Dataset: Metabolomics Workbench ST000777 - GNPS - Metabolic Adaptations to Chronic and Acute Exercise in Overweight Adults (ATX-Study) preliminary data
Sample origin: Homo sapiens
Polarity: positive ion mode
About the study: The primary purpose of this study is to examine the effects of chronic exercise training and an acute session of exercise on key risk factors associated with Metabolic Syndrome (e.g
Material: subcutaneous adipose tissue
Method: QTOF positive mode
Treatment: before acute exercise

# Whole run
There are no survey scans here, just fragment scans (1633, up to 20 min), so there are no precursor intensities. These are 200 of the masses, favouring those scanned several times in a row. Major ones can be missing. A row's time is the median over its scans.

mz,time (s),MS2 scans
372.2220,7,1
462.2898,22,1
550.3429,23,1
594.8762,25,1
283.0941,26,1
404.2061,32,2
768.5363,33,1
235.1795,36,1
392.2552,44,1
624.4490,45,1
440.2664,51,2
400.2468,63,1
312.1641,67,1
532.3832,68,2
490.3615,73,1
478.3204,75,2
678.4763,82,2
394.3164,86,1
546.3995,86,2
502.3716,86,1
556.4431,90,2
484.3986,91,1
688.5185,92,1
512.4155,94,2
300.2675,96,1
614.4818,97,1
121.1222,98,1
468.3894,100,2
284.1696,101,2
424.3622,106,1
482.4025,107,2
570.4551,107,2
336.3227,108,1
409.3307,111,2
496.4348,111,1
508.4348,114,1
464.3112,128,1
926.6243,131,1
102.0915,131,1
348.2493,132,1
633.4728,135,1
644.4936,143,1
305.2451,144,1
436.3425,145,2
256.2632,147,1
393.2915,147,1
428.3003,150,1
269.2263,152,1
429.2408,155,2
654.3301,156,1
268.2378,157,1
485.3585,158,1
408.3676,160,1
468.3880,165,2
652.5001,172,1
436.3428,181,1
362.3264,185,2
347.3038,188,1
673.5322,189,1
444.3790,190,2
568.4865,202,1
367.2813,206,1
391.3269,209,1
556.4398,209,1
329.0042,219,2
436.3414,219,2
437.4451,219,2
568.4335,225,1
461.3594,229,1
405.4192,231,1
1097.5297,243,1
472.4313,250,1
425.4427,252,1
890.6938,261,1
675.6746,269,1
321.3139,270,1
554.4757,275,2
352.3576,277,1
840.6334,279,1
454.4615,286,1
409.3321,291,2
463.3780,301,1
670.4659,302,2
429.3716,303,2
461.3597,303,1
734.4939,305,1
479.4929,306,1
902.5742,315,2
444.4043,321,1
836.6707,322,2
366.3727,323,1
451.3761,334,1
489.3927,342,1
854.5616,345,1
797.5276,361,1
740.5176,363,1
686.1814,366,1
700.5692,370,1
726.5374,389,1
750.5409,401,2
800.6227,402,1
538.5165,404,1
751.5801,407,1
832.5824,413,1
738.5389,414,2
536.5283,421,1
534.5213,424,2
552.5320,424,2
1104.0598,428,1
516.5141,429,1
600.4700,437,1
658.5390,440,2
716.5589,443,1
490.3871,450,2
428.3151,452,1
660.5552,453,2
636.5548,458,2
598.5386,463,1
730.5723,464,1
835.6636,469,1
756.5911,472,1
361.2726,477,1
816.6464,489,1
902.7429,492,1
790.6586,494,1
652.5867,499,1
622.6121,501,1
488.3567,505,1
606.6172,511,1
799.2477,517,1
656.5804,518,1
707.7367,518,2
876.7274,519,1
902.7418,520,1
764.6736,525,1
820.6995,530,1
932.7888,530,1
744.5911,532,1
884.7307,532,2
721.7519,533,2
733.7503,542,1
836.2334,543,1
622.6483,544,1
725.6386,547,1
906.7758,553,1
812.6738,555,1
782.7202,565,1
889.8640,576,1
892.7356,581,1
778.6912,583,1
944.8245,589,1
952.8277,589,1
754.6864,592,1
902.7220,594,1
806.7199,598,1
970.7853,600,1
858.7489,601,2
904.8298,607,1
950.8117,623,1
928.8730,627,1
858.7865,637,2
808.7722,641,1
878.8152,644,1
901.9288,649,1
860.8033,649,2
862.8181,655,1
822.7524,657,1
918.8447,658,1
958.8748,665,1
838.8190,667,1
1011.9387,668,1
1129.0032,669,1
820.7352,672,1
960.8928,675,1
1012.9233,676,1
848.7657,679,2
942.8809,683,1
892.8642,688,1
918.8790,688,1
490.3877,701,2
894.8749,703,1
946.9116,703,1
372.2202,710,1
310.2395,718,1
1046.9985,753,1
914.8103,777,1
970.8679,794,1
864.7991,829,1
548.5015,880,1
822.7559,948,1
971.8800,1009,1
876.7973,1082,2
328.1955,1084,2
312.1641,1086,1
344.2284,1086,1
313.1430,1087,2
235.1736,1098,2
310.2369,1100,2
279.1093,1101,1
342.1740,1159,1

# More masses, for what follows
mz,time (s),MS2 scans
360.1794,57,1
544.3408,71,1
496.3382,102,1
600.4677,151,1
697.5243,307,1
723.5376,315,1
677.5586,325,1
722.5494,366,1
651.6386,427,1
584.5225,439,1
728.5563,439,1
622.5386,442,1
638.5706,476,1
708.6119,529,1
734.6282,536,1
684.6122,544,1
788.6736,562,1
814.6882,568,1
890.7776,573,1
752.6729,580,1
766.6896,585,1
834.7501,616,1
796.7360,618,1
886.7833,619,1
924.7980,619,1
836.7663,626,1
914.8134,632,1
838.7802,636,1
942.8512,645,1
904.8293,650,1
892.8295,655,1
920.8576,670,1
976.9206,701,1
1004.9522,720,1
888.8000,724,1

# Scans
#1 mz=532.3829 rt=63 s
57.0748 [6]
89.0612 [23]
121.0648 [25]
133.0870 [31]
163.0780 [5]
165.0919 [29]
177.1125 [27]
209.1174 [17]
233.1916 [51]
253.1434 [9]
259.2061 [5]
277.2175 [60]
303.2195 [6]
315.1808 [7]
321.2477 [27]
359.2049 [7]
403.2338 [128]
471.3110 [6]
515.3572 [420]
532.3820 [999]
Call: Likely CC(C)(C)CC(C)(C)c1ccc(OCCOCCOCCOCCOCCOCCOCCO)cc1 (C28H50O8, [M+NH4]+). (p = 0.73). Class: Benzene and substituted derivatives.
Peaks:
- 121.0648 C8H9O+
- 165.0919 C10H13O2+
- 209.1174 C12H17O3+
- 277.2175 C18H29O2+ (*CCOCCOc1ccc(C(C)(C)CC(C)(C)C)cc1)
- 403.2338 C20H35O8+ (*c1ccc(OCCOCCOCCOCCOCCOCCOCCO)cc1)
- 515.3572 C28H51O8+
- 532.3820 precursor
Structure candidates for C28H50O8 [M+NH4]+, most likely first:
- CC(C)(C)CC(C)(C)c1ccc(OCCOCCOCCOCCOCCOCCOCCO)cc1 (0.73)
- CCCCCC(C)(C)c1ccc(OCCOCCOCCOCCOCCOCCOCCO)cc1 (0.03)
- none of these (0.24)

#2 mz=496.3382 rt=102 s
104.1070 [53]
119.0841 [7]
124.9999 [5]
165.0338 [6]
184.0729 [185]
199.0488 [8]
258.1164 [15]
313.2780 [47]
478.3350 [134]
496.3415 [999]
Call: Level 3: LPC 16:0 | C24H50NO7P | [M+H]+.
Peaks:
- 104.1070 C5H14NO+
- 184.0729 C5H15NO4P+
- 313.2780 C22H35N+•
- 496.3415 precursor

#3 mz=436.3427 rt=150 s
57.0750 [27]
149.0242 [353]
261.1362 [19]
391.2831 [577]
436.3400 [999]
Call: [M+NH4]+ of C26H42O4; a weak lead is Diisononyl phthalate, CC(C)CCCCCCOC(=O)c1ccccc1C(=O)OCCCCCCC(C)C or something close to it. (p = 0.56). Class: Benzene and substituted derivatives.
Peaks:
- 149.0242 C8H5O3+
- 391.2831 C24H39O4+
- 436.3400 precursor
Structure candidates for C26H42O4 [M+NH4]+, most likely first:
- Diisononyl phthalate, CC(C)CCCCCCOC(=O)c1ccccc1C(=O)OCCCCCCC(C)C (0.44)
- Dinonyl phthalate, CCCCCCCCCOC(=O)c1ccccc1C(=O)OCCCCCCCCC (0.08)
- Di(2,6-dimethyl-4-heptyl) phthalate, CC(C)CC(CC(C)C)OC(=O)c1ccccc1C(=O)OC(CC(C)C)CC(C)C (0.05)
- Octyl decyl phthalate, CCCCCCCCCCOC(=O)c1ccccc1C(=O)OCCCCCCCC (0.05)
- 2-octadecoxycarbonylbenzoic acid, CCCCCCCCCCCCCCCCCCOC(=O)c1ccccc1C(=O)O (0.04)
- none of these (0.34)

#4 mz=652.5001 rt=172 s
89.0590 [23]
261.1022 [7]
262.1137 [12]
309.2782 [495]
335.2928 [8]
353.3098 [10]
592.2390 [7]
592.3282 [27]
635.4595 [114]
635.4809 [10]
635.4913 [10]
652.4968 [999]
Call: [M+NH4]+ of C34H66O10; a weak lead is CCCCCCCCC=CCCCCCCCC(=O)OCCOCCOCCOCCOCCOCCOCCOCCO or something close to it. (p = 0.55).
Peaks:
- 309.2782 C20H37O2+
- 652.4968 precursor

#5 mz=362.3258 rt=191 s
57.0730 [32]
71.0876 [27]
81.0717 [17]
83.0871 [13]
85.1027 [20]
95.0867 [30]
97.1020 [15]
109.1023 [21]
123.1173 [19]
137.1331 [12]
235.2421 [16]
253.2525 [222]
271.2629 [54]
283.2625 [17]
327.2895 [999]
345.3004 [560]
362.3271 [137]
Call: Likely the lipid MG 17:0 (C20H40O4, [M+NH4]+). (p = 0.83).
Peaks:
- 253.2525 C17H33O+
- 271.2629 C17H35O2+
- 327.2895 C20H39O3+
- 345.3004 C20H41O4+
- 362.3271 precursor

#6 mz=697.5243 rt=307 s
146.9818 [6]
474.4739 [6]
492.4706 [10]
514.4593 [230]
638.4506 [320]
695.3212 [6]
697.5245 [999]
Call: [M+Na]+ of SM 32:1;O2, C37H75N2O6P. (p = 0.97).
Peaks:
- 638.4506 C34H66NNaO6P+
- 697.5245 precursor

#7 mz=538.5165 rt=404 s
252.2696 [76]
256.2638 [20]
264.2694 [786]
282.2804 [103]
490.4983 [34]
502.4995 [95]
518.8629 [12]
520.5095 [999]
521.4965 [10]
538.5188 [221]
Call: Lipid: Cer 18:1;O2/16:0 (C34H67NO3, [M+H]+).
Peaks:
- 252.2696 C17H34N+
- 264.2694 C18H34N+
- 282.2804 C18H36NO+
- 502.4995 C34H64NO+
- 520.5095 C34H66NO2+
- 538.5188 precursor

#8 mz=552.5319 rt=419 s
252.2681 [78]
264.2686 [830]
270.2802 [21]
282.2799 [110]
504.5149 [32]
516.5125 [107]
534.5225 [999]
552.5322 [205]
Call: Lipid: Cer 18:1;O2/17:0 (C35H69NO3, [M+H]+).
Peaks:
- 252.2681 C17H34N+
- 264.2686 C18H34N+
- 282.2799 C18H36NO+
- 516.5125 C35H66NO+
- 534.5225 C35H68NO2+
- 552.5322 precursor

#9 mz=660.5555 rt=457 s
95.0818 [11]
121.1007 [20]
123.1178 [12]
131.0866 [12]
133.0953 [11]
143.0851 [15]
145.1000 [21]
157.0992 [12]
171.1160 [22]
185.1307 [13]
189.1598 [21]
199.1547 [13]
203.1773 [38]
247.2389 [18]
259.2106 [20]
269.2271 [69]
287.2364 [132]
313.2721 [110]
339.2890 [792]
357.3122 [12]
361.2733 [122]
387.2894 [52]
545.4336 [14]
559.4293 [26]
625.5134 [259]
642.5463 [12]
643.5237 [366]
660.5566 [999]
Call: Fragments are those of a diacylglycerol. Mass fits DG 38:5, C41H70O5, as [M+NH4]+. Sum composition; the individual chains are not resolved.
Peaks:
- 269.2271 C20H29+
- 287.2364 C20H31O+
- 313.2721 C19H37O3+
- 339.2890 C21H39O3+
- 361.2733 C23H37O3+
- 387.2894 C25H39O3+
- 660.5566 precursor

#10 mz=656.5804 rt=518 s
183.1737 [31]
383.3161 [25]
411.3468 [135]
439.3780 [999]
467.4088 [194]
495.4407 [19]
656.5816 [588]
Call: [M+NH4]+ of TG 36:0, C39H74O6 (rule-based lipid annotation).
Peaks:
- 411.3468 C25H47O4+
- 439.3780 C27H51O4+
- 467.4088 C29H55O4+
- 656.5816 precursor

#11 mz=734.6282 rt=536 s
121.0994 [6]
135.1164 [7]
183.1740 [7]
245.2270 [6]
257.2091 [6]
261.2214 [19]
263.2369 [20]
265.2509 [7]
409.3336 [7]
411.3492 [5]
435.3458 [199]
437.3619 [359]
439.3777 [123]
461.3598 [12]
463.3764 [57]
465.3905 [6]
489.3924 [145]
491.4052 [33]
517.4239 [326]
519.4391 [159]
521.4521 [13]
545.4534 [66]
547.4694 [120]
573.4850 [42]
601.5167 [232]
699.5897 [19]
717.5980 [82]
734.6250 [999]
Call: Level 3: TG 42:3 | C45H80O6 | [M+NH4]+.
Peaks:
- 261.2214 C18H29O+
- 263.2369 C18H31O+
- 435.3458 C27H47O4+
- 437.3619 C27H49O4+
- 439.3777 C27H51O4+
- 463.3764 C29H51O4+
- 489.3924 C31H53O4+
- 517.4239 C33H57O4+
- 519.4391 C33H59O4+
- 545.4534 C35H61O4+
- 547.4694 C35H63O4+
- 573.4850 C37H65O4+
- 601.5167 C39H69O4+
- 699.5897 C45H79O5+
- 734.6250 precursor

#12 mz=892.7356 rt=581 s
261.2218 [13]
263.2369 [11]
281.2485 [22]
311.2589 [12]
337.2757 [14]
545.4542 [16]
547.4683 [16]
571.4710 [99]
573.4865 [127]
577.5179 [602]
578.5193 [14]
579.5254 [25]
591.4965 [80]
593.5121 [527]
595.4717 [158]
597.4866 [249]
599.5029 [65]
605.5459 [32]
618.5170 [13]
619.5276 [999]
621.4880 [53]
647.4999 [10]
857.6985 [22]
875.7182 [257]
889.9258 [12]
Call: [M+NH4]+ of TG 54:8, C57H94O6 (rule-based lipid annotation).
Peaks:
- 571.4710 C37H63O4+
- 573.4865 C37H65O4+
- 577.5179 C37H69O4+
- 591.4965 C37H67O5+
- 593.5121 C37H69O5+
- 595.4717 C39H63O4+
- 597.4866 C39H65O4+
- 599.5029 C39H67O4+
- 619.5276 C39H71O5+
- 621.4880 C41H65O4+

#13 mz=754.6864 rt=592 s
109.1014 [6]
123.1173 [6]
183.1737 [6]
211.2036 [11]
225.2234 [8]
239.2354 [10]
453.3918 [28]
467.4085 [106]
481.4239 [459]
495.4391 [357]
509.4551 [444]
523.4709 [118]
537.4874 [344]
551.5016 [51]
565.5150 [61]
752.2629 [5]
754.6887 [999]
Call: [M+NH4]+ of TG 43:0, C46H88O6 (rule-based lipid annotation). Only the total of carbons and double bonds is known.
Peaks:
- 453.3918 C28H53O4+
- 467.4085 C29H55O4+
- 481.4239 C30H57O4+
- 495.4391 C31H59O4+
- 509.4551 C32H61O4+
- 523.4709 C33H63O4+
- 537.4874 C34H65O4+
- 551.5016 C35H67O4+
- 754.6887 precursor

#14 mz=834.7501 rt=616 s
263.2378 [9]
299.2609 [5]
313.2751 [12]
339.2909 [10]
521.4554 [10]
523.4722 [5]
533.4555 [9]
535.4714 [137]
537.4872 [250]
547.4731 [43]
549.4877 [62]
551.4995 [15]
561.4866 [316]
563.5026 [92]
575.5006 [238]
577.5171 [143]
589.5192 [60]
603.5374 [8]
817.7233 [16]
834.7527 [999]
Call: [M+NH4]+ of TG 49:2, C52H96O6 (rule-based lipid annotation).
Peaks:
- 535.4714 C34H63O4+
- 537.4872 C34H65O4+
- 547.4731 C35H63O4+
- 549.4877 C35H65O4+
- 561.4866 C36H65O4+
- 563.5026 C36H67O4+
- 575.5006 C37H67O4+
- 577.5171 C37H69O4+
- 589.5192 C38H69O4+
- 817.7233 C52H97O6+
- 834.7527 precursor

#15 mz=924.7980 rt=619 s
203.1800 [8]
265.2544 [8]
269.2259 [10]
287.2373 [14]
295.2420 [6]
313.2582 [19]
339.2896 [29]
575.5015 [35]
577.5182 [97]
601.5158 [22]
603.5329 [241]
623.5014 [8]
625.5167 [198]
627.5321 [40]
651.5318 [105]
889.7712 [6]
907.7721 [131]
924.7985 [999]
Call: triacylglycerol; TG 56:6; C59H102O6; [M+NH4]+.
Peaks:
- 269.2259 C20H29+
- 287.2373 C20H31O+
- 339.2896 C21H39O3+
- 575.5015 C37H67O4+
- 577.5182 C37H69O4+
- 601.5158 C39H69O4+
- 603.5329 C39H71O4+
- 625.5167 C41H69O4+
- 627.5321 C41H71O4+
- 651.5318 C43H71O4+
- 907.7721 C59H103O6+
- 924.7985 precursor

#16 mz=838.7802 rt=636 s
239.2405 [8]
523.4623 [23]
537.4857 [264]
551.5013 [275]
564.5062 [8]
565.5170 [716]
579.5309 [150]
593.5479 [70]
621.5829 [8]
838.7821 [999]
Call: Lipid: TG 49:0 (C52H100O6, [M+NH4]+).
Peaks:
- 537.4857 C34H65O4+
- 551.5013 C35H67O4+
- 565.5170 C36H69O4+
- 593.5479 C38H73O4+
- 838.7821 precursor

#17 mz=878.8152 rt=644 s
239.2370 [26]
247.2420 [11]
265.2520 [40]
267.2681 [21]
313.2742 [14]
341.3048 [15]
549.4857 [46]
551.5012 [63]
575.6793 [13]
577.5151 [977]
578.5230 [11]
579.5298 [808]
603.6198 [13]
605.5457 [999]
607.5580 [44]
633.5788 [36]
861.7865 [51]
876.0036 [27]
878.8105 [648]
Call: Lipid: TG 52:1 (C55H104O6, [M+NH4]+). Sum composition; the individual chains are not resolved.
Peaks:
- 265.2520 C18H33O+
- 549.4857 C35H65O4+
- 551.5012 C35H67O4+
- 861.7865 C55H105O6+
- 878.8105 precursor

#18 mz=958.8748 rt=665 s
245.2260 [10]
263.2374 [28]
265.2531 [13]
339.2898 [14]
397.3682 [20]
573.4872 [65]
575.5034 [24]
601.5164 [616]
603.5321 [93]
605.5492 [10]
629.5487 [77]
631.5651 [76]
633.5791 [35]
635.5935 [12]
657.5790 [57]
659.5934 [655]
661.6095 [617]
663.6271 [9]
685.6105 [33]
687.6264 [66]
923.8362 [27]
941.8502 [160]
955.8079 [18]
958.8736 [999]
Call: Level 3: TG 58:3 | C61H112O6 | [M+NH4]+. Only the total of carbons and double bonds is known.
Peaks:
- 263.2374 C18H31O+
- 573.4872 C37H65O4+
- 601.5164 C39H69O4+
- 603.5321 C39H71O4+
- 629.5487 C41H73O4+
- 631.5651 C41H75O4+
- 633.5791 C41H77O4+
- 657.5790 C43H77O4+
- 659.5934 C43H79O4+
- 661.6095 C43H81O4+
- 685.6105 C45H81O4+
- 687.6264 C45H83O4+
- 941.8502 C61H113O6+
- 958.8736 precursor

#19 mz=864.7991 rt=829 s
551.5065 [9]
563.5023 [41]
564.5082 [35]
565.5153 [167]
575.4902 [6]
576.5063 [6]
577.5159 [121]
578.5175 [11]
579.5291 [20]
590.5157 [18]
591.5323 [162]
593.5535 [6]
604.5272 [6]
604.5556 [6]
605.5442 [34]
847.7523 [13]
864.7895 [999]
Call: triacylglycerol; TG 51:1; C54H102O6; [M+NH4]+. Only the total of carbons and double bonds is known.
Peaks:
- 551.5065 C35H67O4+
- 563.5023 C36H67O4+
- 577.5159 C37H69O4+
- 591.5323 C38H71O4+

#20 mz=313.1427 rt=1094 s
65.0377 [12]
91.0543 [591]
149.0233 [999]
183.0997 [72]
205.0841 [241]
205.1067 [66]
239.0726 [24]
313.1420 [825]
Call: Likely Benzyl butyl phthalate, CCCCOC(=O)c1ccccc1C(=O)OCc1ccccc1 or a close isomer (C19H20O4, [M+H]+). (p = 0.81). Class: Benzene and substituted derivatives.
Peaks:
- 91.0543 C7H7+
- 149.0233 C8H5O3+
- 313.1420 precursor
Structure candidates for C19H20O4 [M+H]+, most likely first:
- Benzyl butyl phthalate, CCCCOC(=O)c1ccccc1C(=O)OCc1ccccc1 (0.45)
- none of these (0.55)

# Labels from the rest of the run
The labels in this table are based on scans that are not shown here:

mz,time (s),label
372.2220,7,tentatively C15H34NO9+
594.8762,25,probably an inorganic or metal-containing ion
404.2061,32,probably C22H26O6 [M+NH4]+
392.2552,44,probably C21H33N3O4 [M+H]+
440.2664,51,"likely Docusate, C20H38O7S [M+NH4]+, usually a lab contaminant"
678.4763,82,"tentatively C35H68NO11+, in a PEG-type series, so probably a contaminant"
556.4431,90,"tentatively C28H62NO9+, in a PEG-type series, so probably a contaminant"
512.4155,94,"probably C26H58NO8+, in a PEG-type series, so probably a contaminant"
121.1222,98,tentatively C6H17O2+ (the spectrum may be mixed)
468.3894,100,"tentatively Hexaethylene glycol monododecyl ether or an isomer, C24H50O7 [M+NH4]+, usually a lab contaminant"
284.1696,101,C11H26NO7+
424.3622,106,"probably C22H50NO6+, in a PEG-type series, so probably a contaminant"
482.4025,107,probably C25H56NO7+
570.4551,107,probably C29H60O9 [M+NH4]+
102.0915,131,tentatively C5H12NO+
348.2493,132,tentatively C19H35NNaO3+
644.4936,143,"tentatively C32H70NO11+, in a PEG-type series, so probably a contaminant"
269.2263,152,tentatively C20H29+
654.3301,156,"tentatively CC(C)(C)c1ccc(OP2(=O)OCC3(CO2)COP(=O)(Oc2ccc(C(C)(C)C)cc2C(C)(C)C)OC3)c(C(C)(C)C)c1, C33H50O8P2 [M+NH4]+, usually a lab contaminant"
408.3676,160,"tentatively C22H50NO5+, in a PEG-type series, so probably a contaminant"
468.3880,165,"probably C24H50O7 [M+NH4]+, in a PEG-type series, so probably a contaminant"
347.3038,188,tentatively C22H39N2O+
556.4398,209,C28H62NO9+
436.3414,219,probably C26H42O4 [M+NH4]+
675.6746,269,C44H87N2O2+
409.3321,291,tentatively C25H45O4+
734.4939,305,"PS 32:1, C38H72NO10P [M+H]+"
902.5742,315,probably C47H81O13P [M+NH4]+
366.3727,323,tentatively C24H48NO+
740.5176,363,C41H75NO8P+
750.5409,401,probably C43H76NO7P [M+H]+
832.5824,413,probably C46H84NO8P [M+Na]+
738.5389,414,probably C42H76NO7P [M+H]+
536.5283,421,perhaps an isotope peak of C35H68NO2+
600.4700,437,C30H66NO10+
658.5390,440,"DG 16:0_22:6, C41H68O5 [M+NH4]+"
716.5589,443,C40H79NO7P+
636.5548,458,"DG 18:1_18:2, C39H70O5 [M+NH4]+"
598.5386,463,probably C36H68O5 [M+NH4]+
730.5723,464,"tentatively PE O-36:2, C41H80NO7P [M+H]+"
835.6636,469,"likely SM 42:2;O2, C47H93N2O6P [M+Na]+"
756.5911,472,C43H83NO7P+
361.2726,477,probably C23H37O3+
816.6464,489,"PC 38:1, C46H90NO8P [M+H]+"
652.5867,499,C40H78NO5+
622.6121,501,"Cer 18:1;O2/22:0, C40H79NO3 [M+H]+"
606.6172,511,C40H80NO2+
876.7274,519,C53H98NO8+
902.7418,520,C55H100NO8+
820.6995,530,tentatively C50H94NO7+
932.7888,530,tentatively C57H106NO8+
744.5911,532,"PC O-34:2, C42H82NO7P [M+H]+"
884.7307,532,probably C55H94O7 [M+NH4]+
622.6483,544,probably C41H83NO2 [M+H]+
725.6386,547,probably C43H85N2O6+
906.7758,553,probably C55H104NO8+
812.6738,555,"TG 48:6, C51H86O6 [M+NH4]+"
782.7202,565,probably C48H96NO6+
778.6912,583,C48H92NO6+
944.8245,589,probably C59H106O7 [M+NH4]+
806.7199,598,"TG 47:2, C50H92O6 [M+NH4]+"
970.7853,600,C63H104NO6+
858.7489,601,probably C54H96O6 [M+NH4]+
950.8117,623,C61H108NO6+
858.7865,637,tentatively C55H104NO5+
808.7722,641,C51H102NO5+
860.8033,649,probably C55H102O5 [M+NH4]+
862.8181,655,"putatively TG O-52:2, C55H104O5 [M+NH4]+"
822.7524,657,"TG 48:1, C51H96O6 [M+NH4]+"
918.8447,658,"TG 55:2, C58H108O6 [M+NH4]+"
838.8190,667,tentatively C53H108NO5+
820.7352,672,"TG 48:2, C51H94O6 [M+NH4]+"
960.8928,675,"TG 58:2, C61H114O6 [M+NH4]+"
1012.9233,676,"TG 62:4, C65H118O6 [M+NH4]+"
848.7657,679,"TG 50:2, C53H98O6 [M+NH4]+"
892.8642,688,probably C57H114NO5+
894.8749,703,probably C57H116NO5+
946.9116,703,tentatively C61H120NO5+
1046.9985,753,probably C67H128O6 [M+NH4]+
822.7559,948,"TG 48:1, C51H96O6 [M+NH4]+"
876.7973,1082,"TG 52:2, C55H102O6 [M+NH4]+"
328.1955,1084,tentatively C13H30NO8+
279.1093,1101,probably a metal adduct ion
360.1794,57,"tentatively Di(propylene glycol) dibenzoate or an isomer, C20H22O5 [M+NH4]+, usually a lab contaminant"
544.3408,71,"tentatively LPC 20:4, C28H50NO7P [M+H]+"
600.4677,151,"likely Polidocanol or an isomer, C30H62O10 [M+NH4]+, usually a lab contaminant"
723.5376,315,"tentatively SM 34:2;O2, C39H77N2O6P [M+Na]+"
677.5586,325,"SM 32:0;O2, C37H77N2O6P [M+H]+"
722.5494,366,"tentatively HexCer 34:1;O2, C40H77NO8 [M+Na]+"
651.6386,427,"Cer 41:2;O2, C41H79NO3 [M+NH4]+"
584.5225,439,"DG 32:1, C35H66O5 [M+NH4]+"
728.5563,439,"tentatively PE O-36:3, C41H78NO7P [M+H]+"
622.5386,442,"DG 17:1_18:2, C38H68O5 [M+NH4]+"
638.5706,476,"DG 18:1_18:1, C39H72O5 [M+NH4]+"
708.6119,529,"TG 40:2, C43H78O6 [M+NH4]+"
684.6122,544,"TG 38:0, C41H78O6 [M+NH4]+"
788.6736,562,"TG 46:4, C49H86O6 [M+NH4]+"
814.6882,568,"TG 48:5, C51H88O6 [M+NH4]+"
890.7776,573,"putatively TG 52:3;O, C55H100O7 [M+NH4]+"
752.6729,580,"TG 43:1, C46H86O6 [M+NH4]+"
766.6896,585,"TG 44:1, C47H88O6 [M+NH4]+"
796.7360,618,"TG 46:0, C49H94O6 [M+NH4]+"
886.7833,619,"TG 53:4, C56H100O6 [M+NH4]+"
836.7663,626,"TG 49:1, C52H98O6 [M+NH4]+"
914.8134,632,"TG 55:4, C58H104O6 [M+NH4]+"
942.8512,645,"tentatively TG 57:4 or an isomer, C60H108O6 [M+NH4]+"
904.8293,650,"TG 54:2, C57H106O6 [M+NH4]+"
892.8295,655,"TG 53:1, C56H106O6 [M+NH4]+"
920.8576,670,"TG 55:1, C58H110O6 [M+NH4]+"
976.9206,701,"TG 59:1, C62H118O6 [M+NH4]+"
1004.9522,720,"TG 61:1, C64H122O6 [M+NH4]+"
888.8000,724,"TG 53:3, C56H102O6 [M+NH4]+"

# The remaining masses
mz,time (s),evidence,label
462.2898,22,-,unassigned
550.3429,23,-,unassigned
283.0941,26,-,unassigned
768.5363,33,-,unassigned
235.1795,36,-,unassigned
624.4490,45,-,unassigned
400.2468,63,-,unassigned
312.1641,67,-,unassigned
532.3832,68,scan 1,"likely CC(C)(C)CC(C)(C)c1ccc(OCCOCCOCCOCCOCCOCCOCCO)cc1, C28H50O8 [M+NH4]+, usually a lab contaminant"
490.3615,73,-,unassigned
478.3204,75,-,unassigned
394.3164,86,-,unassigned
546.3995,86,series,"probably an ethoxylated polymer, one of a series with steps of C2H4O"
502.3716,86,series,"probably an ethoxylated polymer, one of a series with steps of C2H4O"
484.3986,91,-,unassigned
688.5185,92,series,"probably an ethoxylated polymer, one of a series with steps of C2H4O"
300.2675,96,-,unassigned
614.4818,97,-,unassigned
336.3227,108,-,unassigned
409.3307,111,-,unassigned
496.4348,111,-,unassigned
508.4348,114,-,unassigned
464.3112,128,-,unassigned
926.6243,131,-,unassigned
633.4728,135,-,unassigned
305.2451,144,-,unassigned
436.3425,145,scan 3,"tentatively Diisononyl phthalate or an isomer, C26H42O4 [M+NH4]+, usually a lab contaminant"
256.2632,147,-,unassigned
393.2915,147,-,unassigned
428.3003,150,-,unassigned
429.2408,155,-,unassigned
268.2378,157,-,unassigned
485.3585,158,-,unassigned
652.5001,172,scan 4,"tentatively CCCCCCCCC=CCCCCCCCC(=O)OCCOCCOCCOCCOCCOCCOCCOCCO or an isomer, C34H66O10 [M+NH4]+, usually a lab contaminant"
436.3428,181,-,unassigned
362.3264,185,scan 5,"likely MG 17:0, C20H40O4 [M+NH4]+"
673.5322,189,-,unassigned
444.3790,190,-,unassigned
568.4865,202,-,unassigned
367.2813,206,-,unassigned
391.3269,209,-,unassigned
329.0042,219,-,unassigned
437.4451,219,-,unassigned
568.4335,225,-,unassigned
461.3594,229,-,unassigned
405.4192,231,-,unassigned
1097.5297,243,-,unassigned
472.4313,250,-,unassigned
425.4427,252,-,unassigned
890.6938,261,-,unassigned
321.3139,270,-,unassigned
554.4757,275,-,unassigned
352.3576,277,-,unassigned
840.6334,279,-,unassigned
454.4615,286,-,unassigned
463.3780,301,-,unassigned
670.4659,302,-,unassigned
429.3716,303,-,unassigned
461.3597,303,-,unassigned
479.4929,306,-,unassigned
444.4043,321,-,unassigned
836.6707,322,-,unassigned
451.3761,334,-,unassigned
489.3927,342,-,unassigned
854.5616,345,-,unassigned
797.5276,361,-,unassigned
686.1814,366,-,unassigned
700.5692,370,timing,probably [M+H]+ of the molecule that gives 722.5494 (tentatively HexCer 34:1;O2)
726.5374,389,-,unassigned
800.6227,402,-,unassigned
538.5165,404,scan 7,"Cer 18:1;O2/16:0, C34H67NO3 [M+H]+"
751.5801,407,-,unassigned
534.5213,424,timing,probably [M+H-H2O]+ of the molecule that gives 552.5320 (Cer 18:1;O2/17:0)
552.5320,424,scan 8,"Cer 18:1;O2/17:0, C35H69NO3 [M+H]+"
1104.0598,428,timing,probably [2M+H]+ of the molecule that gives 552.5320 (Cer 18:1;O2/17:0)
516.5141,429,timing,probably [M+H-2H2O]+ of the molecule that gives 552.5320 (Cer 18:1;O2/17:0)
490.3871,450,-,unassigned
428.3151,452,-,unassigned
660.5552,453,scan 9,"DG 38:5, C41H70O5 [M+NH4]+"
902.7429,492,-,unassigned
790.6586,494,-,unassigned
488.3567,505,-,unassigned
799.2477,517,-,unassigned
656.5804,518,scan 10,"TG 36:0, C39H74O6 [M+NH4]+"
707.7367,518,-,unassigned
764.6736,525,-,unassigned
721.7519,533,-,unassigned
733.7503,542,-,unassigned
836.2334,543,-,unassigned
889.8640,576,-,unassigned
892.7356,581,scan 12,"TG 54:8, C57H94O6 [M+NH4]+"
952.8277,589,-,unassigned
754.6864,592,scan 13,"TG 43:0, C46H88O6 [M+NH4]+"
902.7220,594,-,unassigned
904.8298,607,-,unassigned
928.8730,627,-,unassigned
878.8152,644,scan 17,"TG 52:1, C55H104O6 [M+NH4]+"
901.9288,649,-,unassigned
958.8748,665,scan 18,"TG 58:3, C61H112O6 [M+NH4]+"
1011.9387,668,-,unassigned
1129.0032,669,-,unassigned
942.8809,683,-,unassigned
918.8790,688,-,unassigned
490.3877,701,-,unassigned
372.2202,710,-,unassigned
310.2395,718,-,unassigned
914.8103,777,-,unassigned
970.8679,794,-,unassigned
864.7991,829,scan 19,"TG 51:1, C54H102O6 [M+NH4]+"
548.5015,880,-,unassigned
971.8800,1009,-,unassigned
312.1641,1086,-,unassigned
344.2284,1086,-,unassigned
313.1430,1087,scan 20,"likely Benzyl butyl phthalate or an isomer, C19H20O4 [M+H]+, usually a lab contaminant"
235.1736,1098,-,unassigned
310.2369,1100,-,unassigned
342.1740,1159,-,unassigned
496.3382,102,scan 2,"LPC 16:0, C24H50NO7P [M+H]+"
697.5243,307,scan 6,"SM 32:1;O2, C37H75N2O6P [M+Na]+"
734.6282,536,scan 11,"TG 42:3, C45H80O6 [M+NH4]+"
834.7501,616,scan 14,"TG 49:2, C52H96O6 [M+NH4]+"
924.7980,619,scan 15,"TG 56:6, C59H102O6 [M+NH4]+"
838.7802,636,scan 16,"TG 49:0, C52H100O6 [M+NH4]+"

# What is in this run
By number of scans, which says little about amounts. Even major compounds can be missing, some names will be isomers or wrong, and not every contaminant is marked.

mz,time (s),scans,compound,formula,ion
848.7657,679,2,TG 50:2,C53H98O6,[M+NH4]+
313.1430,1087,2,"likely Benzyl butyl phthalate or an isomer, usually a lab contaminant",C19H20O4,[M+H]+
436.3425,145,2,"tentatively Diisononyl phthalate or an isomer, usually a lab contaminant",C26H42O4,[M+NH4]+
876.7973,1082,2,TG 52:2,C55H102O6,[M+NH4]+
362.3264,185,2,likely MG 17:0,C20H40O4,[M+NH4]+
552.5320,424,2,Cer 18:1;O2/17:0,C35H69NO3,[M+H]+
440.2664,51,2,"likely Docusate, usually a lab contaminant",C20H38O7S,[M+NH4]+
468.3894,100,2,"tentatively Hexaethylene glycol monododecyl ether or an isomer, usually a lab contaminant",C24H50O7,[M+NH4]+
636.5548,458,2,DG 18:1_18:2,C39H70O5,[M+NH4]+
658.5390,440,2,DG 16:0_22:6,C41H68O5,[M+NH4]+
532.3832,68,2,"likely CC(C)(C)CC(C)(C)c1ccc(OCCOCCOCCOCCOCCOCCOCCO)cc1, usually a lab contaminant",C28H50O8,[M+NH4]+
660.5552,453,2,DG 38:5,C41H70O5,[M+NH4]+
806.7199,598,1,TG 47:2,C50H92O6,[M+NH4]+
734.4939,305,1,PS 32:1,C38H72NO10P,[M+H]+
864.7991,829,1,TG 51:1,C54H102O6,[M+NH4]+
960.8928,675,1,TG 58:2,C61H114O6,[M+NH4]+
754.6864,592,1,TG 43:0,C46H88O6,[M+NH4]+
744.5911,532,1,PC O-34:2,C42H82NO7P,[M+H]+
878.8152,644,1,TG 52:1,C55H104O6,[M+NH4]+
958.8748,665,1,TG 58:3,C61H112O6,[M+NH4]+
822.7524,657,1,TG 48:1,C51H96O6,[M+NH4]+
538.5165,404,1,Cer 18:1;O2/16:0,C34H67NO3,[M+H]+
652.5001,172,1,"tentatively CCCCCCCCC=CCCCCCCCC(=O)OCCOCCOCCOCCOCCOCCOCCOCCO or an isomer, usually a lab contaminant",C34H66O10,[M+NH4]+
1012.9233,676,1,TG 62:4,C65H118O6,[M+NH4]+
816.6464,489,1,PC 38:1,C46H90NO8P,[M+H]+
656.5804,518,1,TG 36:0,C39H74O6,[M+NH4]+
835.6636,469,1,likely SM 42:2;O2,C47H93N2O6P,[M+Na]+
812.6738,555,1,TG 48:6,C51H86O6,[M+NH4]+
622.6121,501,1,Cer 18:1;O2/22:0,C40H79NO3,[M+H]+
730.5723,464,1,tentatively PE O-36:2,C41H80NO7P,[M+H]+
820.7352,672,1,TG 48:2,C51H94O6,[M+NH4]+
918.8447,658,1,TG 55:2,C58H108O6,[M+NH4]+
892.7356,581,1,TG 54:8,C57H94O6,[M+NH4]+
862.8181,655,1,putatively TG O-52:2,C55H104O5,[M+NH4]+
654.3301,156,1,"tentatively CC(C)(C)c1ccc(OP2(=O)OCC3(CO2)COP(=O)(Oc2ccc(C(C)(C)C)cc2C(C)(C)C)OC3)c(C(C)(C)C)c1, usually a lab contaminant",C33H50O8P2,[M+NH4]+
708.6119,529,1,TG 40:2,C43H78O6,[M+NH4]+
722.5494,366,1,tentatively HexCer 34:1;O2,C40H77NO8,[M+Na]+
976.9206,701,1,TG 59:1,C62H118O6,[M+NH4]+
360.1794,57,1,"tentatively Di(propylene glycol) dibenzoate or an isomer, usually a lab contaminant",C20H22O5,[M+NH4]+
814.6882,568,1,TG 48:5,C51H88O6,[M+NH4]+
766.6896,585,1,TG 44:1,C47H88O6,[M+NH4]+
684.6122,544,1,TG 38:0,C41H78O6,[M+NH4]+
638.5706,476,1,DG 18:1_18:1,C39H72O5,[M+NH4]+
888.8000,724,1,TG 53:3,C56H102O6,[M+NH4]+
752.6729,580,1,TG 43:1,C46H86O6,[M+NH4]+
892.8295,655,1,TG 53:1,C56H106O6,[M+NH4]+
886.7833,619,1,TG 53:4,C56H100O6,[M+NH4]+
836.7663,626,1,TG 49:1,C52H98O6,[M+NH4]+
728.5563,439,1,tentatively PE O-36:3,C41H78NO7P,[M+H]+
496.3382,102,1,LPC 16:0,C24H50NO7P,[M+H]+
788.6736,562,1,TG 46:4,C49H86O6,[M+NH4]+
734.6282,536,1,TG 42:3,C45H80O6,[M+NH4]+
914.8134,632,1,TG 55:4,C58H104O6,[M+NH4]+
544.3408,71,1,tentatively LPC 20:4,C28H50NO7P,[M+H]+
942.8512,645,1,tentatively TG 57:4 or an isomer,C60H108O6,[M+NH4]+
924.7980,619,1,TG 56:6,C59H102O6,[M+NH4]+
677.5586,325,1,SM 32:0;O2,C37H77N2O6P,[M+H]+
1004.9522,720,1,TG 61:1,C64H122O6,[M+NH4]+
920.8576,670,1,TG 55:1,C58H110O6,[M+NH4]+
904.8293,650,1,TG 54:2,C57H106O6,[M+NH4]+
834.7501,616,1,TG 49:2,C52H96O6,[M+NH4]+
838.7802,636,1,TG 49:0,C52H100O6,[M+NH4]+
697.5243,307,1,SM 32:1;O2,C37H75N2O6P,[M+Na]+
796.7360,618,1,TG 46:0,C49H94O6,[M+NH4]+
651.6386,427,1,Cer 41:2;O2,C41H79NO3,[M+NH4]+
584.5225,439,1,DG 32:1,C35H66O5,[M+NH4]+
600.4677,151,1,"likely Polidocanol or an isomer, usually a lab contaminant",C30H62O10,[M+NH4]+
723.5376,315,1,tentatively SM 34:2;O2,C39H77N2O6P,[M+Na]+
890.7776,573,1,putatively TG 52:3;O,C55H100O7,[M+NH4]+
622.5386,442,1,DG 17:1_18:2,C38H68O5,[M+NH4]+